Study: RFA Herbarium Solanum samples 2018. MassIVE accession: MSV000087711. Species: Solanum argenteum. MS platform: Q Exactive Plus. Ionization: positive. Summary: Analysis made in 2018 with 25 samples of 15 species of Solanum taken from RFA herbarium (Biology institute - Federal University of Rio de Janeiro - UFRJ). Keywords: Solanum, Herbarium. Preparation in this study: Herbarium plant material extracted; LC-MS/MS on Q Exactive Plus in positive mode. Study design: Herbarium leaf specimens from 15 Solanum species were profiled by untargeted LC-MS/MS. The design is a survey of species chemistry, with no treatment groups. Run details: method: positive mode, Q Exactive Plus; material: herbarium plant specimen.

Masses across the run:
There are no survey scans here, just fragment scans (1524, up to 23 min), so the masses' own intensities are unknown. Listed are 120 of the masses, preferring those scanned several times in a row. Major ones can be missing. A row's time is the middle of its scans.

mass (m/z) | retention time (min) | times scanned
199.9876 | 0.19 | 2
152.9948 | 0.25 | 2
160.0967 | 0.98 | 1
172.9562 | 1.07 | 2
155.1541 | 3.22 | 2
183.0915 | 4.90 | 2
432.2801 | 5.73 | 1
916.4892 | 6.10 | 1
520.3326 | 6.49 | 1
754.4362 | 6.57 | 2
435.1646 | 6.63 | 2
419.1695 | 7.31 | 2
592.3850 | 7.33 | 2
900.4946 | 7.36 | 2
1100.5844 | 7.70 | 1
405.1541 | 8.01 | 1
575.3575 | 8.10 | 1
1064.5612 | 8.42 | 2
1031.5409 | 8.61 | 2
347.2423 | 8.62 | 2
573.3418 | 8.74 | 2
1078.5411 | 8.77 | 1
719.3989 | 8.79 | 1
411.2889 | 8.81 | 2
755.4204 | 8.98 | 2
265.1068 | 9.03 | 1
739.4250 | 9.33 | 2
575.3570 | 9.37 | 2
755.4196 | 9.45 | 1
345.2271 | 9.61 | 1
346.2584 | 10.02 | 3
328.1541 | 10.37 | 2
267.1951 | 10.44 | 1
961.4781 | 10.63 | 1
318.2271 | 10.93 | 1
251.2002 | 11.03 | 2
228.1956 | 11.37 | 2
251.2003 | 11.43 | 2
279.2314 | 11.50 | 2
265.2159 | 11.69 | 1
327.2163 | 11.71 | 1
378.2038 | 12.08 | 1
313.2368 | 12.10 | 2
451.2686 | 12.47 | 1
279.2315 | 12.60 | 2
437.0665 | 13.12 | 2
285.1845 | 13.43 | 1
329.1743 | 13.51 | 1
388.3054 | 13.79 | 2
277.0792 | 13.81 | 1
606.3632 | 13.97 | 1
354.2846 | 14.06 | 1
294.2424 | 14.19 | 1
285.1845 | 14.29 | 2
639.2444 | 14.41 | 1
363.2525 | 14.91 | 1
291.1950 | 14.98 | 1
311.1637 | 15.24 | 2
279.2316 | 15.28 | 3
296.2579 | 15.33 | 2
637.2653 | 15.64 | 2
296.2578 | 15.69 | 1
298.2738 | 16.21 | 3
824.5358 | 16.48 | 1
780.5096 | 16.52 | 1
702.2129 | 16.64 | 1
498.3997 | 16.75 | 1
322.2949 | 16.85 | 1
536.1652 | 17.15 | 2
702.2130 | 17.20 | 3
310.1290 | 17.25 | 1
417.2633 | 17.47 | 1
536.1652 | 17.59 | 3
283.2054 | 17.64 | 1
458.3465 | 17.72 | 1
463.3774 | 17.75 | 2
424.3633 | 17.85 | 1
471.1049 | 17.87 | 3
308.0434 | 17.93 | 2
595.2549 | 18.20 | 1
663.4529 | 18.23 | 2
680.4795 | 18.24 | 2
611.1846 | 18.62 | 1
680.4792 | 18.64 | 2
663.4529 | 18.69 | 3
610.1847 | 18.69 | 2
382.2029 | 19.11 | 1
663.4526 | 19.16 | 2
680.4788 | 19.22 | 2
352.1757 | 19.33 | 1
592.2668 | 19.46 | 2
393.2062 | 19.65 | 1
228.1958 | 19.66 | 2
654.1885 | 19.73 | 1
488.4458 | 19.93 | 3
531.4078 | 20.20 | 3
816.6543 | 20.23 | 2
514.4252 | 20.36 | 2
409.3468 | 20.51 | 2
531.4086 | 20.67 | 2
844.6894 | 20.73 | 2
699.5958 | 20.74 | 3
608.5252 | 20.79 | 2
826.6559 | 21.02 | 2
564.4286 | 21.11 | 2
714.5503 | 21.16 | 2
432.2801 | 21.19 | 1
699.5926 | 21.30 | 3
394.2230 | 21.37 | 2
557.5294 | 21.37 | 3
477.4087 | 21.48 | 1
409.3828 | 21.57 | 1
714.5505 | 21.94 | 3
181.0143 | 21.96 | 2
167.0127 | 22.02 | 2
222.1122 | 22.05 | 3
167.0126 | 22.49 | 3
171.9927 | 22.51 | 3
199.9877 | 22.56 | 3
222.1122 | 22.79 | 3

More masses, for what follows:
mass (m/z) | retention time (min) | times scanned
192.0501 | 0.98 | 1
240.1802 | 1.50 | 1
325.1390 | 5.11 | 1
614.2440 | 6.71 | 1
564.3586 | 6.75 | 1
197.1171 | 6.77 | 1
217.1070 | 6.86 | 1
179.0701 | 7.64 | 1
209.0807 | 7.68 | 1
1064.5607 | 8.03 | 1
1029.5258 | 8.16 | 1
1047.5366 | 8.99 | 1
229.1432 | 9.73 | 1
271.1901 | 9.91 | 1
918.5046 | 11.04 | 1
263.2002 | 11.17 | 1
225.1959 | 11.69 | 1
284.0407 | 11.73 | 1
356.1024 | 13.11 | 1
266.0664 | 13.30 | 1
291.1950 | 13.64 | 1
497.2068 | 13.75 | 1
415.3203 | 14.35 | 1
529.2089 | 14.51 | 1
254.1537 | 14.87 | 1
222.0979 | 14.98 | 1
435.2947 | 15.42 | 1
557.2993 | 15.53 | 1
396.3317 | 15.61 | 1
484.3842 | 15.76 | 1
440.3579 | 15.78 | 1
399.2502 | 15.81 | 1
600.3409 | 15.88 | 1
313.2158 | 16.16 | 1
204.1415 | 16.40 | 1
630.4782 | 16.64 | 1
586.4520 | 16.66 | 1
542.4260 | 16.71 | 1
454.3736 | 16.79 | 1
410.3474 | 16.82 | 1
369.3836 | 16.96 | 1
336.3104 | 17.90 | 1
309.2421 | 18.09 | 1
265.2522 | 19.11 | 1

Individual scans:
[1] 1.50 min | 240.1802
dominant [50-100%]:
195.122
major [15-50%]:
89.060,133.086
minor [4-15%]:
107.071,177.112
[M+NH4]+ of C10H22O5, probably 3,6,9,12-Tetraoxatetradecan-1-ol, CCOCCOCCOCCOCCO. Class: Organooxygen compounds.
Peaks: 195.122: C8H19O5+; 177.112: C8H17O4+; 107.071: C4H11O3+ from *OCCOCCO; 89.060: C4H9O2+
Structure candidates for C10H22O5 [M+NH4]+, most likely first: 3,6,9,12-Tetraoxatetradecan-1-ol, CCOCCOCCOCCOCCO, p=72%; other, p=28%

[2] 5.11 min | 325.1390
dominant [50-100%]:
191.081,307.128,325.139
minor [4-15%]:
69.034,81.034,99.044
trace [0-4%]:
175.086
[M+H]+ of C15H20N2O6, probably Quinoxalinedione + 2Methyl +, Cc1cc2[nH]c(=O)c(=O)n(CC(O)C(O)C(O)CO)c2cc1C. Class: Diazanaphthalenes.
Peaks: 325.139: C15H21N2O6+ (precursor); 307.128: C15H19N2O5+; 191.081: C10H11N2O2+ from *n1c(=O)c(=O)[nH]c2cc(C)c(C)cc21; 175.086: C10H11N2O+; 99.044: C5H7O2+; 81.034: C5H5O+; 69.034: C4H5O+
Structure candidates for C15H20N2O6 [M+H]+, most likely first: Quinoxalinedione + 2Methyl +, Cc1cc2[nH]c(=O)c(=O)n(CC(O)C(O)C(O)CO)c2cc1C, p=84%; other, p=16%

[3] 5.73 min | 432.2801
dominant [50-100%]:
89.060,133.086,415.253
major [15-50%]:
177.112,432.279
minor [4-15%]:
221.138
[M+NH4]+ of C18H38O10; best candidate, uncertain: Nonaethylene glycol, OCCOCCOCCOCCOCCOCCOCCOCCOCCO. Class: Organooxygen compounds.
Peaks: 432.279: C18H42NO10+ (precursor); 415.253: C18H39O10+; 221.138: C10H21O5+; 177.112: C8H17O4+; 133.086: C6H13O3+; 89.060: C4H9O2+
Structure candidates for C18H38O10 [M+NH4]+, most likely first: Nonaethylene glycol, OCCOCCOCCOCCOCCOCCOCCOCCOCCO, p=52%; other, p=48%

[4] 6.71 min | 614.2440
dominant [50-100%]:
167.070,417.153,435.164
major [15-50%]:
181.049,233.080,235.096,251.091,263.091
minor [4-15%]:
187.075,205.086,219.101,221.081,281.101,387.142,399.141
[M+NH4]+ of C28H36O14; a weak lead is COc1cc(C(=O)C2COC(c3cc(OC)c(OC4OC(CO)C(O)C(O)C4O)c(OC)c3)C2CO)cc(OC)c1O or something close to it. Class: Lignan glycosides.
Peaks: 435.164: C22H27O9+; 417.153: C22H25O8+; 281.101: C14H17O6+; 263.091: C14H15O5+; 251.091: C13H15O5+; 235.096: C13H15O4+; 233.080: C13H13O4+; 221.081: C12H13O4+; 219.101: C13H15O3+; 205.086: C12H13O3+; 187.075: C12H11O2+; 181.049: C9H9O4+; 167.070: C9H11O3+

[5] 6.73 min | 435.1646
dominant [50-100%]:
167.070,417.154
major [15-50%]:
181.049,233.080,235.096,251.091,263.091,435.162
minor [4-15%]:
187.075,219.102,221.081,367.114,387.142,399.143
[M+H]+ of C22H26O9; a weak lead is Ciwujiatone, COc1cc(C(=O)C2COC(c3cc(OC)c(O)c(OC)c3)C2CO)cc(OC)c1O or something close to it. Class: Furanoid lignans.
Peaks: 435.162: C22H27O9+ (precursor); 417.154: C22H25O8+; 399.143: C22H23O7+; 263.091: C14H15O5+; 251.091: C13H15O5+; 235.096: C13H15O4+; 233.080: C13H13O4+; 221.081: C12H13O4+; 219.102: C13H15O3+; 187.075: C12H11O2+; 181.049: C9H9O4+; 167.070: C9H11O3+
Structure candidates for C22H26O9 [M+H]+, most likely first: Ciwujiatone, COc1cc(C(=O)C2COC(c3cc(OC)c(O)c(OC)c3)C2CO)cc(OC)c1O, p=26%; COc1cc(C2OCC3C2COC3(O)c2cc(OC)c(O)c(OC)c2)cc(OC)c1O (in silico), p=3%; other, p=71%

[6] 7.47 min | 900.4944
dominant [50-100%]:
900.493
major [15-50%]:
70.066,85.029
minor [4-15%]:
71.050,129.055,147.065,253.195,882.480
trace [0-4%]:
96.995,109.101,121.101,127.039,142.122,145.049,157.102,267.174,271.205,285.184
[M+H]+ of C45H73NO17; a weak lead is CC1CNC2(OC3CC4C5CC=C6CC(OC7OC(CO)C(O)C(OC8OC(CO)C(O)C(O)C8O)C7OC7OC(C)C(O)C(O)C7O)CCC6(C)C5CCC4(C)C3C2C)C(O)C1 or something close to it. Class: Steroids and steroid derivatives.
Peaks: 900.493: C45H74NO17+ (precursor); 285.184: C19H25O2+; 271.205: C19H27O+; 267.174: C19H23O+; 253.195: C19H25+; 157.102: C12H13+; 147.065: C6H11O4+; 145.049: C6H9O4+; 142.122: C8H16NO+; 129.055: C6H9O3+; 127.039: C6H7O3+; 121.101: C9H13+; 109.101: C8H13+; 85.029: C4H5O2+; 71.050: C4H7O+; 70.066: C4H8N+

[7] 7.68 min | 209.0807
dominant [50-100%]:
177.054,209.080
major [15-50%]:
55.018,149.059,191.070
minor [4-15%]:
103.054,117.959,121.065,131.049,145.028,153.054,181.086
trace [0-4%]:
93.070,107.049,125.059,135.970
[M+H]+ of C11H12O4, probably Sinapaldehyde, COc1cc(C=CC=O)cc(OC)c1O. Class: Phenols.
Peaks: 209.080: C11H13O4+ (precursor); 191.070: C11H11O3+; 181.086: C10H13O3+; 177.054: C10H9O3+ feruloyl acylium; 153.054: C8H9O3+ from *c1cc(OC)c(O)c(OC)c1; 149.059: C9H9O2+; 145.028: C9H5O2+; 131.049: C9H7O+; 125.059: C7H9O2+; 121.065: C8H9O+; 107.049: C7H7O+; 103.054: C8H7+; 93.070: C7H9+; 55.018: C3H3O+
Structure candidates for C11H12O4 [M+H]+, most likely first: Sinapaldehyde, COc1cc(C=CC=O)cc(OC)c1O, p=77%; other, p=23%

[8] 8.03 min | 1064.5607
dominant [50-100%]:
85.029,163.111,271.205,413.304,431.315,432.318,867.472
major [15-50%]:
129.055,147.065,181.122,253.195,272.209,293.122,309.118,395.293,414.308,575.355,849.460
[M+NH4]+ of C51H82O22; a weak lead is C=C(CCC1(O)OC2CC3C4CC=C5CC(OC6OC(CO)C(OC7OC(C)C(O)C(O)C7O)C(O)C6OC6OC(C)C(O)C(O)C6O)CCC5(C)C4CCC3(C)C2C1C)COC1OC(CO)C(O)C(O)C1O or something close to it. Class: Steroids and steroid derivatives.
Peaks: 867.472: C45H71O16+; 431.315: C27H43O4+; 413.304: C27H41O3+; 395.293: C27H39O2+; 309.118: C12H21O9+; 293.122: C12H21O8+; 271.205: C19H27O+; 253.195: C19H25+; 181.122: C11H17O2+; 163.111: C11H15O+; 147.065: C6H11O4+; 129.055: C6H9O3+; 85.029: C4H5O2+

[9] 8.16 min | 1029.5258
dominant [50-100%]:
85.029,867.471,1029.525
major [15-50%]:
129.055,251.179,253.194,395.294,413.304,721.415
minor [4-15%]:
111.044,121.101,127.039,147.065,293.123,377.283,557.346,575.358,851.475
[M+H-H2O]+ of C51H82O22; a weak lead is CC1COC2(CC1O)OC1CC3C4CC=C5CC(OC6OC(CO)C(OC7OC(C)C(OC8OC(CO)C(O)C(O)C8O)C(O)C7O)C(O)C6OC6OC(C)C(O)C(O)C6O)CCC5(C)C4CCC3(C)C1C2C or something close to it.
Peaks: 1029.525: C51H81O21+ (precursor); 867.471: C45H71O16+; 721.415: C39H61O12+; 575.358: C33H51O8+; 413.304: C27H41O3+; 395.294: C27H39O2+; 377.283: C27H37O+; 293.123: C12H21O8+; 253.194: C19H25+; 251.179: C19H23+; 147.065: C6H11O4+; 129.055: C6H9O3+; 127.039: C6H7O3+; 121.101: C9H13+; 111.044: C6H7O2+; 85.029: C4H5O2+

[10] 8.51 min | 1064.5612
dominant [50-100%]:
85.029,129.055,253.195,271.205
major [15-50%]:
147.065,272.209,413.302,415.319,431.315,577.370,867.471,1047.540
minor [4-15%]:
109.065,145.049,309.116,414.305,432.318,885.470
[M+NH4]+ of C51H82O22; a weak lead is CC1=C(CCC(C)COC2OC(CO)C(O)C(O)C2O)OC2CC3C4CC=C5CC(OC6OC(CO)C(OC7OC(CO)C(O)C(O)C7O)C(O)C6OC6OC(C)C(O)C(O)C6O)CCC5(C)C4CCC3(C)C12 or something close to it. Class: Steroids and steroid derivatives.
Peaks: 885.470: C41H73O20+; 867.471: C45H71O16+; 431.315: C27H43O4+; 309.116: C22H15NO+•; 271.205: C19H27O+; 253.195: C19H25+; 147.065: C6H11O4+; 145.049: C6H9O4+; 129.055: C6H9O3+; 109.065: C7H9O+; 85.029: C4H5O2+
Structure candidates for C51H82O22 [M+NH4]+, most likely first: CC1=C(CCC(C)COC2OC(CO)C(O)C(O)C2O)OC2CC3C4CC=C5CC(OC6OC(CO)C(OC7OC(CO)C(O)C(O)C7O)C(O)C6OC6OC(C)C(O)C(O)C6O)CCC5(C)C4CCC3(C)C12, p=15%; Pseudoprotogracillin, CC1=C(CCC(C)COC2OC(CO)C(O)C(O)C2O)OC2CC3C4CC=C5CC(OC6OC(CO)C(O)C(OC7OC(CO)C(O)C(O)C7O)C6OC6OC(C)C(O)C(O)C6O)CCC5(C)C4CCC3(C)C12, p=7%; CC1=C(CCC(C)COC2OC(CO)C(O)C(O)C2O)OC2CC3C4CC=C5CC(OC6OC(CO)C(O)C(O)C6OC6OC(C)C(OC7OC(CO)C(O)C(O)C7O)C(O)C6O)CCC5(C)C4CCC3(C)C12, p=4%; other, p=74%

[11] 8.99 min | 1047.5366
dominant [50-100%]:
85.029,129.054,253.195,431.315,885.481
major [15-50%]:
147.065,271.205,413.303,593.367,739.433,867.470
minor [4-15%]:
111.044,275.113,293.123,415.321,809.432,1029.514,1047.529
[M+H-H2O]+ of C51H84O23; probably Protogracillin, CC(CCC1(O)OC2CC3C4CC=C5CC(OC6OC(CO)C(O)C(OC7OC(CO)C(O)C(O)C7O)C6OC6OC(C)C(O)C(O)C6O)CCC5(C)C4CCC3(C)C2C1C)COC1OC(CO)C(O)C(O)C1O or a near isomer. Class: Steroids and steroid derivatives.
Peaks: 1047.529: C51H83O22+ (precursor); 885.481: C45H73O17+; 809.432: C42H65O15+; 739.433: C32H67O18+; 593.367: C33H53O9+; 431.315: C27H43O4+; 415.321: C27H43O3+; 293.123: C12H21O8+; 275.113: C12H19O7+; 271.205: C19H27O+; 253.195: C19H25+; 147.065: C6H11O4+; 129.054: C6H9O3+; 111.044: C6H7O2+; 85.029: C4H5O2+

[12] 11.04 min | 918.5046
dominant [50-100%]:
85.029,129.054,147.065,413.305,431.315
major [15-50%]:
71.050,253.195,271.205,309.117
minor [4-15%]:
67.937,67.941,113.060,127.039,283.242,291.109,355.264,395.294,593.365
[M+NH4]+ of C45H72O18; a weak lead is CC1OC(OC2C(OC3CCC4(C)C(=CCC5C4CCC4(C)C5CC5OC6(CCC(CO)CO6)C(C)C54)C3)OC(CO)C(OC3OC(CO)C(O)C(O)C3O)C2O)C(O)C(O)C1O or something close to it. Class: Steroids and steroid derivatives.
Peaks: 431.315: C27H43O4+; 413.305: C27H41O3+; 395.294: C27H39O2+; 309.117: C12H21O9+; 283.242: C21H31+; 271.205: C19H27O+; 253.195: C19H25+; 147.065: C6H11O4+; 129.054: C6H9O3+; 127.039: C6H7O3+; 113.060: C6H9O2+; 85.029: C4H5O2+; 71.050: C4H7O+

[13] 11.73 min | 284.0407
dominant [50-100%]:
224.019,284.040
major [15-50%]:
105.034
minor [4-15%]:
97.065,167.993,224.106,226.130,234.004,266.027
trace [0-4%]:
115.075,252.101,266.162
[M+H]+ of C12H13NO3S2, probably COC(=O)C(C)(O)CSc1nc2ccccc2s1. Class: Benzothiazoles.
Peaks: 284.040: C12H14NO3S2+ (precursor); 234.004: C11H8NOS2+; 224.019: C10H10NOS2+ from *C(C)(O)CSc1nc2ccccc2s1; 167.993: C7H6NS2+ from *Sc1nc2ccccc2s1; 115.075: C6H11O2+; 105.034: C7H5O+; 97.065: C6H9O+
Structure candidates for C12H13NO3S2 [M+H]+, most likely first: COC(=O)C(C)(O)CSc1nc2ccccc2s1, p=75%; other, p=25%

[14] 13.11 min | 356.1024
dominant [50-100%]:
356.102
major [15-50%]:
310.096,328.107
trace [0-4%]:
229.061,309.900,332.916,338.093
[M+H]+ of C21H13N3O3, probably Pityriacitrin B, O=C(O)c1cc2c([nH]c3ccccc32)c(C(=O)c2c[nH]c3ccccc23)n1.
Peaks: 356.102: C21H14N3O3+ (precursor); 328.107: C20H14N3O2+; 310.096: C20H12N3O+; 229.061: C12H9N2O3+
Structure candidates for C21H13N3O3 [M+H]+, most likely first: Pityriacitrin B, O=C(O)c1cc2c([nH]c3ccccc32)c(C(=O)c2c[nH]c3ccccc23)n1, p=72%; other, p=28%

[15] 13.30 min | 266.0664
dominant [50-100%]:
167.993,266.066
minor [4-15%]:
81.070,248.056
[M+H]+ of C13H15NOS2; best candidate, uncertain: 2-(1,3-benzothiazol-2-ylsulfanyl)cyclohexan-1-ol, OC1CCCCC1Sc1nc2ccccc2s1. Class: Benzothiazoles.
Peaks: 266.066: C13H16NOS2+ (precursor); 248.056: C13H14NS2+; 167.993: C7H6NS2+; 81.070: C6H9+
Structure candidates for C13H15NOS2 [M+H]+, most likely first: 2-(1,3-benzothiazol-2-ylsulfanyl)cyclohexan-1-ol, OC1CCCCC1Sc1nc2ccccc2s1, p=69%; other, p=31%

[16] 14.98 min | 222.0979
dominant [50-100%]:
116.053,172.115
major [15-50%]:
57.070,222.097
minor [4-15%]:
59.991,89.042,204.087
[M+H]+ of C9H19NOS2; best candidate, uncertain: hydroxy N,N-dibutylcarbamodithioate, CCCCN(CCCC)C(=S)SO. Class: Organonitrogen compounds.
Peaks: 222.097: C9H20NOS2+ (precursor); 204.087: C9H18NS2+; 172.115: C9H18NS+; 116.053: C5H10NS+; 89.042: C4H9S+; 59.991: CH2NS+; 57.070: C4H9+
Structure candidates for C9H19NOS2 [M+H]+, most likely first: hydroxy N,N-dibutylcarbamodithioate, CCCCN(CCCC)C(=S)SO, p=60%; other, p=40%

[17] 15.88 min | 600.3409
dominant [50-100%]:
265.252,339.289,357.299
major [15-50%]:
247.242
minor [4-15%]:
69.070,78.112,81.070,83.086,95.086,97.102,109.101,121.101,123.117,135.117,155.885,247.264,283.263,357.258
Tentatively the lipid SQMG 18:1 (C27H50O11S, [M+NH4]+).
Peaks: 357.299: C21H41O4+; 339.289: C21H39O3+; 283.263: C18H35O2+; 265.252: C18H33O+; 247.242: C18H31+; 135.117: C10H15+; 123.117: C9H15+; 121.101: C9H13+; 109.101: C8H13+; 97.102: C7H13+; 95.086: C7H11+; 83.086: C6H11+; 81.070: C6H9+; 69.070: C5H9+

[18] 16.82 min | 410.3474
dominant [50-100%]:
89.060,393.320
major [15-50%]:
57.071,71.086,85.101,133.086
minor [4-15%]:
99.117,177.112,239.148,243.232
[M+NH4]+ of C21H44O6; a weak lead is 2-[2-[2-[2-(2-undecoxyethoxy)ethoxy]ethoxy]ethoxy]ethanol, CCCCCCCCCCCOCCOCCOCCOCCOCCO or something close to it. Class: Organooxygen compounds.
Peaks: 393.320: C21H45O6+; 239.148: C10H23O6+; 99.117: C7H15+; 85.101: C6H13+; 71.086: C5H11+; 57.071: C4H9+

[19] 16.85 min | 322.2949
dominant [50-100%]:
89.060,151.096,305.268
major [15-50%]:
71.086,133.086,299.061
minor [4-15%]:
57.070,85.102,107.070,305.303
[M+NH4]+ of C17H36O4; probably 2-[2-(2-undecoxyethoxy)ethoxy]ethanol, CCCCCCCCCCCOCCOCCOCCO or a near isomer. Class: Organooxygen compounds.
Peaks: 305.268: C17H37O4+; 151.096: C6H15O4+; 107.070: C4H11O3+; 85.102: C6H13+; 71.086: C5H11+; 57.070: C4H9+

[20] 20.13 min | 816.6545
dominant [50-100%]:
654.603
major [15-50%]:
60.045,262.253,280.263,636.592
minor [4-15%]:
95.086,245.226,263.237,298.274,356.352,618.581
Tentatively the lipid HexCer 40:1;O4 (C46H89NO10, [M+H]+).
Peaks: 654.603: C40H80NO5+; 636.592: C40H78NO4+; 618.581: C40H76NO3+; 356.352: C22H46NO2+; 298.274: C18H36NO2+; 280.263: C18H34NO+; 263.237: C18H31O+; 262.253: C18H32N+; 245.226: C18H29+; 95.086: C7H11+; 60.045: C2H6NO+

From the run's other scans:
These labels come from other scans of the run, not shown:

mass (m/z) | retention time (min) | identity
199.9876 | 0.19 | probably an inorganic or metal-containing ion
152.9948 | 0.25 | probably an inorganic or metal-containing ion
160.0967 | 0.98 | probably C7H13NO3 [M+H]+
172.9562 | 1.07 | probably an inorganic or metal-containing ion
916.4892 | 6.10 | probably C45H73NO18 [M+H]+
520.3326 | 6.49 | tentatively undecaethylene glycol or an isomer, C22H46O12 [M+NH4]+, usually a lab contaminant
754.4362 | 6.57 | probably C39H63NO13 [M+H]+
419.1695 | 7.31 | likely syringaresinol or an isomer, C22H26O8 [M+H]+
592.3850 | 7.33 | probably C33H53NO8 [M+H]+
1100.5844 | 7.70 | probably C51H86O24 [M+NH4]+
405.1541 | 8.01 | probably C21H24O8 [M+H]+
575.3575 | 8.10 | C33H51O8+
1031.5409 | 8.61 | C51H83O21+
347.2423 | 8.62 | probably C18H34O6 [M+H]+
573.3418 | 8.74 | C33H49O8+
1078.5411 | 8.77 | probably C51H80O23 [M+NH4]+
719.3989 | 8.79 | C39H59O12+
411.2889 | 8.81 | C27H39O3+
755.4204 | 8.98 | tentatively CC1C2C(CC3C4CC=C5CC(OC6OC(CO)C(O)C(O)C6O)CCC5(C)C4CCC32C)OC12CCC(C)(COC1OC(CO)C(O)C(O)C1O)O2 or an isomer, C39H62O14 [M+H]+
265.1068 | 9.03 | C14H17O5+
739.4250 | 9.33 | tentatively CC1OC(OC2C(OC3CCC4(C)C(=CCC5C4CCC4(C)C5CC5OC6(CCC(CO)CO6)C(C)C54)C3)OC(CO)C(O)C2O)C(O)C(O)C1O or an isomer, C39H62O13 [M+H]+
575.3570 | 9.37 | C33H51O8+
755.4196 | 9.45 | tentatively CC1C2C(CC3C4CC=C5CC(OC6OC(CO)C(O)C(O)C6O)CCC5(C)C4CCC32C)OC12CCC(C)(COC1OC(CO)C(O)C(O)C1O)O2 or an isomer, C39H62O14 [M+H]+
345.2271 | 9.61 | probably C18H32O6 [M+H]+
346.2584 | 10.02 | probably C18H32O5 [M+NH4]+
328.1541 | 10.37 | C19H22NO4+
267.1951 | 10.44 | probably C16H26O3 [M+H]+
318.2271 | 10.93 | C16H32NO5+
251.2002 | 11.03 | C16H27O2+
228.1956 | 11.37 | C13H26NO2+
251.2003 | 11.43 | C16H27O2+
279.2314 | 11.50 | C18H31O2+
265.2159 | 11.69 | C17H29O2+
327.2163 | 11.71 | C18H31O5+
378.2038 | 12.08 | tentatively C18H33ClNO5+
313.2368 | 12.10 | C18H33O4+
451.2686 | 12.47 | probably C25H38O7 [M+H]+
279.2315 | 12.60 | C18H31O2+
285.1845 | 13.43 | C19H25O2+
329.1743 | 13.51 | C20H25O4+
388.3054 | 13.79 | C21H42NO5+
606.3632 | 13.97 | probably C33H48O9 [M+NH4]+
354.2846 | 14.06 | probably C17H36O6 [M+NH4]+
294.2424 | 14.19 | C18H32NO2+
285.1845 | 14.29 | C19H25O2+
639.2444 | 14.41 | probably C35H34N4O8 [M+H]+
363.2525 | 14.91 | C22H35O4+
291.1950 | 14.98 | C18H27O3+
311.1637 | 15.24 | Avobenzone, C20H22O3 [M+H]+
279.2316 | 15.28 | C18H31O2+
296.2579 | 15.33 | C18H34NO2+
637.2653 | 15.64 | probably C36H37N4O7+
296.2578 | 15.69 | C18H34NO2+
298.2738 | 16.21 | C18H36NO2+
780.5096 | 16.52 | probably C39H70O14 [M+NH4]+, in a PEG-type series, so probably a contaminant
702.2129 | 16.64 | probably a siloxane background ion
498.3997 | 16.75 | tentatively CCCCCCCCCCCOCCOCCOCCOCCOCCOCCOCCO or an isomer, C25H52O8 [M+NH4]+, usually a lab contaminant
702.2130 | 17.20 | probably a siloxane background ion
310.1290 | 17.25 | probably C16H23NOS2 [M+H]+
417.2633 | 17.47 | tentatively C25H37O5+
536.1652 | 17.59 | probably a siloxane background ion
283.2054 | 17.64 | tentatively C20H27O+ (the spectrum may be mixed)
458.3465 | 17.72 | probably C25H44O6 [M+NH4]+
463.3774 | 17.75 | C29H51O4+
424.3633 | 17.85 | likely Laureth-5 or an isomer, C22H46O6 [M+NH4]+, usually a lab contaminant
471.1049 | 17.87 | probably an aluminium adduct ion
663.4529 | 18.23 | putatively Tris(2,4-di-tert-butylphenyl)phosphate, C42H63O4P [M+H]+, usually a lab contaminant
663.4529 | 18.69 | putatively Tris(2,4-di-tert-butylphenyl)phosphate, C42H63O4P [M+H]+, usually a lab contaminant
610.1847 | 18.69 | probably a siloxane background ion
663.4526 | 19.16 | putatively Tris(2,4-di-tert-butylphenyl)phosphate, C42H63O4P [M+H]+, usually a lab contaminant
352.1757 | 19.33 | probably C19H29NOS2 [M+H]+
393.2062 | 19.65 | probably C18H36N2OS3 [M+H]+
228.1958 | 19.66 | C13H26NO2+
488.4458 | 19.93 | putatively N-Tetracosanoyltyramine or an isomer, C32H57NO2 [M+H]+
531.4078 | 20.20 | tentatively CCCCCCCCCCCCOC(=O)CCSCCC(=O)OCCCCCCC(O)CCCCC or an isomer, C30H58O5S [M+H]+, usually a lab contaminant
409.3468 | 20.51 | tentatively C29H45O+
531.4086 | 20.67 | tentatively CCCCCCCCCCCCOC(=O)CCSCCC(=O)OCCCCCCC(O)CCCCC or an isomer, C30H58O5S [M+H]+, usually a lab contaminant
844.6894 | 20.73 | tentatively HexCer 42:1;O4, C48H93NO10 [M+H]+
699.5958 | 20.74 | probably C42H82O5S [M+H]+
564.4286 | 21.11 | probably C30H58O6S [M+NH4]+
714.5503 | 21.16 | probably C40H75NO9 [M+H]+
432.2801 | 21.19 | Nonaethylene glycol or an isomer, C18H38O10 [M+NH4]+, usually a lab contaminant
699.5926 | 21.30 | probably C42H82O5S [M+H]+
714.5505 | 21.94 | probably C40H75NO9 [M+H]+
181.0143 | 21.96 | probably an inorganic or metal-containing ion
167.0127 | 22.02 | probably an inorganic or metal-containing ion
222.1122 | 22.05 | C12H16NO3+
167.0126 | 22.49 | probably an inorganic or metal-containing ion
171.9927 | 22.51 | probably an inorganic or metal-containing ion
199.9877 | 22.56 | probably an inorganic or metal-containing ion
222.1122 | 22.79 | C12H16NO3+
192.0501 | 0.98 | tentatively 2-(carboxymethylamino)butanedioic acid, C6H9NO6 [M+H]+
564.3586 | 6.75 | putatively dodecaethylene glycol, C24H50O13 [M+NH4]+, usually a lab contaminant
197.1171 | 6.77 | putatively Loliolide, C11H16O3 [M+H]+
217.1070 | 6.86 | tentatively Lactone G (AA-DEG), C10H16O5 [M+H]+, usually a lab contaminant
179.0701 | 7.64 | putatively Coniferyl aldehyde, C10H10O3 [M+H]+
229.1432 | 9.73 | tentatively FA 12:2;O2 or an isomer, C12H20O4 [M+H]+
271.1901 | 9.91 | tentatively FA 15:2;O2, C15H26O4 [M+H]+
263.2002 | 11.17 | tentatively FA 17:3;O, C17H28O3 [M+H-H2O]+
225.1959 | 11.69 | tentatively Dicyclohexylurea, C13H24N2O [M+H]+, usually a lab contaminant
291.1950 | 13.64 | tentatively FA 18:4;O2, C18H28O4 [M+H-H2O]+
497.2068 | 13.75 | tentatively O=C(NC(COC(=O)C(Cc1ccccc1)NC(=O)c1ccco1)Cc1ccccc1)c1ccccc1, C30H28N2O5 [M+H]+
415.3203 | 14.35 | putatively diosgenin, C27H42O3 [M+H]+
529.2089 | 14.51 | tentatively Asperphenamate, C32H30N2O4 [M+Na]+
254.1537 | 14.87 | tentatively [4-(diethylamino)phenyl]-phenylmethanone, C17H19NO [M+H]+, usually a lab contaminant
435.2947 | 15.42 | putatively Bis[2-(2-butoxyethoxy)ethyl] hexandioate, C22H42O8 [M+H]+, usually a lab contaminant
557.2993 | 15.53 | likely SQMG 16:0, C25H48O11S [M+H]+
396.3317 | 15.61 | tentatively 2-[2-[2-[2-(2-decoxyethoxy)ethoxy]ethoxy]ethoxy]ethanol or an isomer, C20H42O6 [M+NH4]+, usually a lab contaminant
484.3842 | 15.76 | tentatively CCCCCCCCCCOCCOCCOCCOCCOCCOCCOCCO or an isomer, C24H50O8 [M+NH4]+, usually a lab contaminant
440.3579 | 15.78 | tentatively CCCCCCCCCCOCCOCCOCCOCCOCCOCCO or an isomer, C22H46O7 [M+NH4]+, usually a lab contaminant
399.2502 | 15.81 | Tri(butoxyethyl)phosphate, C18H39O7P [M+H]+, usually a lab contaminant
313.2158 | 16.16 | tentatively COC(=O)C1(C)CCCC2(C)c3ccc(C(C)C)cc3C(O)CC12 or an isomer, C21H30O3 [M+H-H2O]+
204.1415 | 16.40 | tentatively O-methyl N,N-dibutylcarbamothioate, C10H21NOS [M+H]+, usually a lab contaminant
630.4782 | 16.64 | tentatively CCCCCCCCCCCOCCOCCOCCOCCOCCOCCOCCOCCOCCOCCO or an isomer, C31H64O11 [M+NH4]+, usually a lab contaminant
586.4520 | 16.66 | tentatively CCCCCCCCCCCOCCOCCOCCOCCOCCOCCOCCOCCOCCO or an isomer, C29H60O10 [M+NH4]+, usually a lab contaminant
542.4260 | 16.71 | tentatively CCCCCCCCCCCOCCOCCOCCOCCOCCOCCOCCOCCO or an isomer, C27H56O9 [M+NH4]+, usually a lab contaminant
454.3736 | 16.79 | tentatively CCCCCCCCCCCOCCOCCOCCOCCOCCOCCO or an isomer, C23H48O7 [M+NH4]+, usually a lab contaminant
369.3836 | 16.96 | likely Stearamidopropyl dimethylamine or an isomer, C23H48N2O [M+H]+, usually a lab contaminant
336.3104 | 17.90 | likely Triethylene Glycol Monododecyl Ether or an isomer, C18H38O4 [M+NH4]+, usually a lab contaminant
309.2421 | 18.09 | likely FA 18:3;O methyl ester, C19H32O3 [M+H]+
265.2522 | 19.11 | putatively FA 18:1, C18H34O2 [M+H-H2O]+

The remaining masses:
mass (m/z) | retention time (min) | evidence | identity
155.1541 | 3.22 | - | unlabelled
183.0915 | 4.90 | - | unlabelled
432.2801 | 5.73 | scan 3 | tentatively Nonaethylene glycol, C18H38O10 [M+NH4]+, usually a lab contaminant
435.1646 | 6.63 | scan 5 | tentatively Ciwujiatone or an isomer, C22H26O9 [M+H]+
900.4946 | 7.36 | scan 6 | tentatively CC1CNC2(OC3CC4C5CC=C6CC(OC7OC(CO)C(O)C(OC8OC(CO)C(O)C(O)C8O)C7OC7OC(C)C(O)C(O)C7O)CCC6(C)C5CCC4(C)C3C2C)C(O)C1 or an isomer, C45H73NO17 [M+H]+
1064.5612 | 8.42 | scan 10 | tentatively CC1=C(CCC(C)COC2OC(CO)C(O)C(O)C2O)OC2CC3C4CC=C5CC(OC6OC(CO)C(OC7OC(CO)C(O)C(O)C7O)C(O)C6OC6OC(C)C(O)C(O)C6O)CCC5(C)C4CCC3(C)C12 or an isomer, C51H82O22 [M+NH4]+
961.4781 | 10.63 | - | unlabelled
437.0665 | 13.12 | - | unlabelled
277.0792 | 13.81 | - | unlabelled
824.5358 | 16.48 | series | probably an ethoxylated polymer, in a series with steps of C2H4O
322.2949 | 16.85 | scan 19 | likely 2-[2-(2-undecoxyethoxy)ethoxy]ethanol or an isomer, C17H36O4 [M+NH4]+, usually a lab contaminant
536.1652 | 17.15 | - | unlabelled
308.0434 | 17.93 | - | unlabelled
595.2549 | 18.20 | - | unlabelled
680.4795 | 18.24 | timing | probably [M+NH4]+ of the molecule that gives 663.4529 (putatively Tris(2,4-di-tert-butylphenyl)phosphate), usually a lab contaminant
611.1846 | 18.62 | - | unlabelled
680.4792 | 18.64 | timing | probably [M+NH4]+ of the molecule that gives 663.4529 (putatively Tris(2,4-di-tert-butylphenyl)phosphate), usually a lab contaminant
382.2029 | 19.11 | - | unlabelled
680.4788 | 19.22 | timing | probably [M+NH4]+ of the molecule that gives 663.4526 (putatively Tris(2,4-di-tert-butylphenyl)phosphate), usually a lab contaminant
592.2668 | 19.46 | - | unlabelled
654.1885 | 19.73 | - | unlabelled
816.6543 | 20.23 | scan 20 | tentatively HexCer 40:1;O4, C46H89NO10 [M+H]+
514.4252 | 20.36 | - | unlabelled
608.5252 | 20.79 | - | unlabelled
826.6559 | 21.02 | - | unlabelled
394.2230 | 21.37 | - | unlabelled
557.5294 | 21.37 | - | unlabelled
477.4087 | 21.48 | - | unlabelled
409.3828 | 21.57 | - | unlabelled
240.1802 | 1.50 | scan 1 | likely 3,6,9,12-Tetraoxatetradecan-1-ol, C10H22O5 [M+NH4]+, usually a lab contaminant
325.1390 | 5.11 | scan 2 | likely Quinoxalinedione + 2Methyl +, C15H20N2O6 [M+H]+
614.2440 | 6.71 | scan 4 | tentatively COc1cc(C(=O)C2COC(c3cc(OC)c(OC4OC(CO)C(O)C(O)C4O)c(OC)c3)C2CO)cc(OC)c1O or an isomer, C28H36O14 [M+NH4]+
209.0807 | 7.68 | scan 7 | likely Sinapaldehyde, C11H12O4 [M+H]+
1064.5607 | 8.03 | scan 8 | tentatively C=C(CCC1(O)OC2CC3C4CC=C5CC(OC6OC(CO)C(OC7OC(C)C(O)C(O)C7O)C(O)C6OC6OC(C)C(O)C(O)C6O)CCC5(C)C4CCC3(C)C2C1C)COC1OC(CO)C(O)C(O)C1O or an isomer, C51H82O22 [M+NH4]+
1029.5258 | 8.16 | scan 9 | tentatively CC1COC2(CC1O)OC1CC3C4CC=C5CC(OC6OC(CO)C(OC7OC(C)C(OC8OC(CO)C(O)C(O)C8O)C(O)C7O)C(O)C6OC6OC(C)C(O)C(O)C6O)CCC5(C)C4CCC3(C)C1C2C or an isomer, C51H82O22 [M+H-H2O]+
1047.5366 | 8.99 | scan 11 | likely Protogracillin or an isomer, C51H84O23 [M+H-H2O]+
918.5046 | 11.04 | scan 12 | tentatively CC1OC(OC2C(OC3CCC4(C)C(=CCC5C4CCC4(C)C5CC5OC6(CCC(CO)CO6)C(C)C54)C3)OC(CO)C(OC3OC(CO)C(O)C(O)C3O)C2O)C(O)C(O)C1O or an isomer, C45H72O18 [M+NH4]+
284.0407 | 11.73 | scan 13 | likely COC(=O)C(C)(O)CSc1nc2ccccc2s1, C12H13NO3S2 [M+H]+
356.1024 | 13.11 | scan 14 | likely Pityriacitrin B, C21H13N3O3 [M+H]+
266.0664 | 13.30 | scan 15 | tentatively 2-(1,3-benzothiazol-2-ylsulfanyl)cyclohexan-1-ol, C13H15NOS2 [M+H]+, usually a lab contaminant
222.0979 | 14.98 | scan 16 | tentatively hydroxy N,N-dibutylcarbamodithioate, C9H19NOS2 [M+H]+, usually a lab contaminant
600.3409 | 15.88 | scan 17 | tentatively SQMG 18:1, C27H50O11S [M+NH4]+
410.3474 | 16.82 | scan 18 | tentatively 2-[2-[2-[2-(2-undecoxyethoxy)ethoxy]ethoxy]ethoxy]ethanol or an isomer, C21H44O6 [M+NH4]+, usually a lab contaminant

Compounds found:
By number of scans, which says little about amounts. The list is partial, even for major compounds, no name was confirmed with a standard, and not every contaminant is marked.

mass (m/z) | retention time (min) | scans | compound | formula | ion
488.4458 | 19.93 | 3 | putatively N-Tetracosanoyltyramine or an isomer | C32H57NO2 | [M+H]+
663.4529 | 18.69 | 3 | putatively Tris(2,4-di-tert-butylphenyl)phosphate, usually a lab contaminant | C42H63O4P | [M+H]+
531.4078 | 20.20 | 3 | tentatively CCCCCCCCCCCCOC(=O)CCSCCC(=O)OCCCCCCC(O)CCCCC or an isomer, usually a lab contaminant | C30H58O5S | [M+H]+
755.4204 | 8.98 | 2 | tentatively CC1C2C(CC3C4CC=C5CC(OC6OC(CO)C(O)C(O)C6O)CCC5(C)C4CCC32C)OC12CCC(C)(COC1OC(CO)C(O)C(O)C1O)O2 or an isomer | C39H62O14 | [M+H]+
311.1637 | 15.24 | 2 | Avobenzone | C20H22O3 | [M+H]+
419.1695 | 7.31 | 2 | likely syringaresinol or an isomer | C22H26O8 | [M+H]+
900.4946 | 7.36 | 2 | tentatively CC1CNC2(OC3CC4C5CC=C6CC(OC7OC(CO)C(O)C(OC8OC(CO)C(O)C(O)C8O)C7OC7OC(C)C(O)C(O)C7O)CCC6(C)C5CCC4(C)C3C2C)C(O)C1 or an isomer | C45H73NO17 | [M+H]+
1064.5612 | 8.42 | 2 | tentatively CC1=C(CCC(C)COC2OC(CO)C(O)C(O)C2O)OC2CC3C4CC=C5CC(OC6OC(CO)C(OC7OC(CO)C(O)C(O)C7O)C(O)C6OC6OC(C)C(O)C(O)C6O)CCC5(C)C4CCC3(C)C12 or an isomer | C51H82O22 | [M+NH4]+
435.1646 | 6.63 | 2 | tentatively Ciwujiatone or an isomer | C22H26O9 | [M+H]+
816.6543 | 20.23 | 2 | tentatively HexCer 40:1;O4 | C46H89NO10 | [M+H]+
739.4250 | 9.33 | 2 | tentatively CC1OC(OC2C(OC3CCC4(C)C(=CCC5C4CCC4(C)C5CC5OC6(CCC(CO)CO6)C(C)C54)C3)OC(CO)C(O)C2O)C(O)C(O)C1O or an isomer | C39H62O13 | [M+H]+
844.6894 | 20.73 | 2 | tentatively HexCer 42:1;O4 | C48H93NO10 | [M+H]+
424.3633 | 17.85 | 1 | likely Laureth-5 or an isomer, usually a lab contaminant | C22H46O6 | [M+NH4]+
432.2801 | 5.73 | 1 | tentatively Nonaethylene glycol, usually a lab contaminant | C18H38O10 | [M+NH4]+
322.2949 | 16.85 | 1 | likely 2-[2-(2-undecoxyethoxy)ethoxy]ethanol or an isomer, usually a lab contaminant | C17H36O4 | [M+NH4]+
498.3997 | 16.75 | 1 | tentatively CCCCCCCCCCCOCCOCCOCCOCCOCCOCCOCCO or an isomer, usually a lab contaminant | C25H52O8 | [M+NH4]+
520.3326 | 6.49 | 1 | tentatively undecaethylene glycol or an isomer, usually a lab contaminant | C22H46O12 | [M+NH4]+
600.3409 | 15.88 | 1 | tentatively SQMG 18:1 | C27H50O11S | [M+NH4]+
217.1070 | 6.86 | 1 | tentatively Lactone G (AA-DEG), usually a lab contaminant | C10H16O5 | [M+H]+
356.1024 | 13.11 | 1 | likely Pityriacitrin B | C21H13N3O3 | [M+H]+
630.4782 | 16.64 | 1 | tentatively CCCCCCCCCCCOCCOCCOCCOCCOCCOCCOCCOCCOCCOCCO or an isomer, usually a lab contaminant | C31H64O11 | [M+NH4]+
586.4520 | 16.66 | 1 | tentatively CCCCCCCCCCCOCCOCCOCCOCCOCCOCCOCCOCCOCCO or an isomer, usually a lab contaminant | C29H60O10 | [M+NH4]+
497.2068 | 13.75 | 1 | tentatively O=C(NC(COC(=O)C(Cc1ccccc1)NC(=O)c1ccco1)Cc1ccccc1)c1ccccc1 | C30H28N2O5 | [M+H]+
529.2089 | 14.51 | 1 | tentatively Asperphenamate | C32H30N2O4 | [M+Na]+
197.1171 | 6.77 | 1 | putatively Loliolide | C11H16O3 | [M+H]+
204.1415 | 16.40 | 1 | tentatively O-methyl N,N-dibutylcarbamothioate, usually a lab contaminant | C10H21NOS | [M+H]+
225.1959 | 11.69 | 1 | tentatively Dicyclohexylurea, usually a lab contaminant | C13H24N2O | [M+H]+
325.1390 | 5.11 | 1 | likely Quinoxalinedione + 2Methyl + | C15H20N2O6 | [M+H]+
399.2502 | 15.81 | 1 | Tri(butoxyethyl)phosphate, usually a lab contaminant | C18H39O7P | [M+H]+
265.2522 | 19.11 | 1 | putatively FA 18:1 | C18H34O2 | [M+H-H2O]+
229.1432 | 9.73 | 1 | tentatively FA 12:2;O2 or an isomer | C12H20O4 | [M+H]+
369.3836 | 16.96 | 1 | likely Stearamidopropyl dimethylamine or an isomer, usually a lab contaminant | C23H48N2O | [M+H]+
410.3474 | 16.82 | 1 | tentatively 2-[2-[2-[2-(2-undecoxyethoxy)ethoxy]ethoxy]ethoxy]ethanol or an isomer, usually a lab contaminant | C21H44O6 | [M+NH4]+
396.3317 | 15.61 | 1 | tentatively 2-[2-[2-[2-(2-decoxyethoxy)ethoxy]ethoxy]ethoxy]ethanol or an isomer, usually a lab contaminant | C20H42O6 | [M+NH4]+
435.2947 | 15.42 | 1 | putatively Bis[2-(2-butoxyethoxy)ethyl] hexandioate, usually a lab contaminant | C22H42O8 | [M+H]+
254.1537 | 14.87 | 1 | tentatively [4-(diethylamino)phenyl]-phenylmethanone, usually a lab contaminant | C17H19NO | [M+H]+
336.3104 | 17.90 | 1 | likely Triethylene Glycol Monododecyl Ether or an isomer, usually a lab contaminant | C18H38O4 | [M+NH4]+
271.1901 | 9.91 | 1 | tentatively FA 15:2;O2 | C15H26O4 | [M+H]+
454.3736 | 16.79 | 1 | tentatively CCCCCCCCCCCOCCOCCOCCOCCOCCOCCO or an isomer, usually a lab contaminant | C23H48O7 | [M+NH4]+
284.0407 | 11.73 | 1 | likely COC(=O)C(C)(O)CSc1nc2ccccc2s1 | C12H13NO3S2 | [M+H]+
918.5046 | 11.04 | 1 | tentatively CC1OC(OC2C(OC3CCC4(C)C(=CCC5C4CCC4(C)C5CC5OC6(CCC(CO)CO6)C(C)C54)C3)OC(CO)C(OC3OC(CO)C(O)C(O)C3O)C2O)C(O)C(O)C1O or an isomer | C45H72O18 | [M+NH4]+
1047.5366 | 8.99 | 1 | likely Protogracillin or an isomer | C51H84O23 | [M+H-H2O]+
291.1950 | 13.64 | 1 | tentatively FA 18:4;O2 | C18H28O4 | [M+H-H2O]+
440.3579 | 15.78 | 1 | tentatively CCCCCCCCCCOCCOCCOCCOCCOCCOCCO or an isomer, usually a lab contaminant | C22H46O7 | [M+NH4]+
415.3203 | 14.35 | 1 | putatively diosgenin | C27H42O3 | [M+H]+
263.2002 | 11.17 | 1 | tentatively FA 17:3;O | C17H28O3 | [M+H-H2O]+
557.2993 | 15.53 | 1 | likely SQMG 16:0 | C25H48O11S | [M+H]+
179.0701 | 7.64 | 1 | putatively Coniferyl aldehyde | C10H10O3 | [M+H]+
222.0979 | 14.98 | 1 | tentatively hydroxy N,N-dibutylcarbamodithioate, usually a lab contaminant | C9H19NOS2 | [M+H]+
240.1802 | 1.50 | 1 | likely 3,6,9,12-Tetraoxatetradecan-1-ol, usually a lab contaminant | C10H22O5 | [M+NH4]+
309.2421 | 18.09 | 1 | likely FA 18:3;O methyl ester | C19H32O3 | [M+H]+
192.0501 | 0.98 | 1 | tentatively 2-(carboxymethylamino)butanedioic acid | C6H9NO6 | [M+H]+
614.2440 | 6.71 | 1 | tentatively COc1cc(C(=O)C2COC(c3cc(OC)c(OC4OC(CO)C(O)C(O)C4O)c(OC)c3)C2CO)cc(OC)c1O or an isomer | C28H36O14 | [M+NH4]+
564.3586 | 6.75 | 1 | putatively dodecaethylene glycol, usually a lab contaminant | C24H50O13 | [M+NH4]+
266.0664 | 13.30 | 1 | tentatively 2-(1,3-benzothiazol-2-ylsulfanyl)cyclohexan-1-ol, usually a lab contaminant | C13H15NOS2 | [M+H]+
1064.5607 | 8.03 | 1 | tentatively C=C(CCC1(O)OC2CC3C4CC=C5CC(OC6OC(CO)C(OC7OC(C)C(O)C(O)C7O)C(O)C6OC6OC(C)C(O)C(O)C6O)CCC5(C)C4CCC3(C)C2C1C)COC1OC(CO)C(O)C(O)C1O or an isomer | C51H82O22 | [M+NH4]+
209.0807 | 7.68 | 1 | likely Sinapaldehyde | C11H12O4 | [M+H]+
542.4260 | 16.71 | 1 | tentatively CCCCCCCCCCCOCCOCCOCCOCCOCCOCCOCCOCCO or an isomer, usually a lab contaminant | C27H56O9 | [M+NH4]+
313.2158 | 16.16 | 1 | tentatively COC(=O)C1(C)CCCC2(C)c3ccc(C(C)C)cc3C(O)CC12 or an isomer | C21H30O3 | [M+H-H2O]+
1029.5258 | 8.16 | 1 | tentatively CC1COC2(CC1O)OC1CC3C4CC=C5CC(OC6OC(CO)C(OC7OC(C)C(OC8OC(CO)C(O)C(O)C8O)C(O)C7O)C(O)C6OC6OC(C)C(O)C(O)C6O)CCC5(C)C4CCC3(C)C1C2C or an isomer | C51H82O22 | [M+H-H2O]+
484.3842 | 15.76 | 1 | tentatively CCCCCCCCCCOCCOCCOCCOCCOCCOCCOCCO or an isomer, usually a lab contaminant | C24H50O8 | [M+NH4]+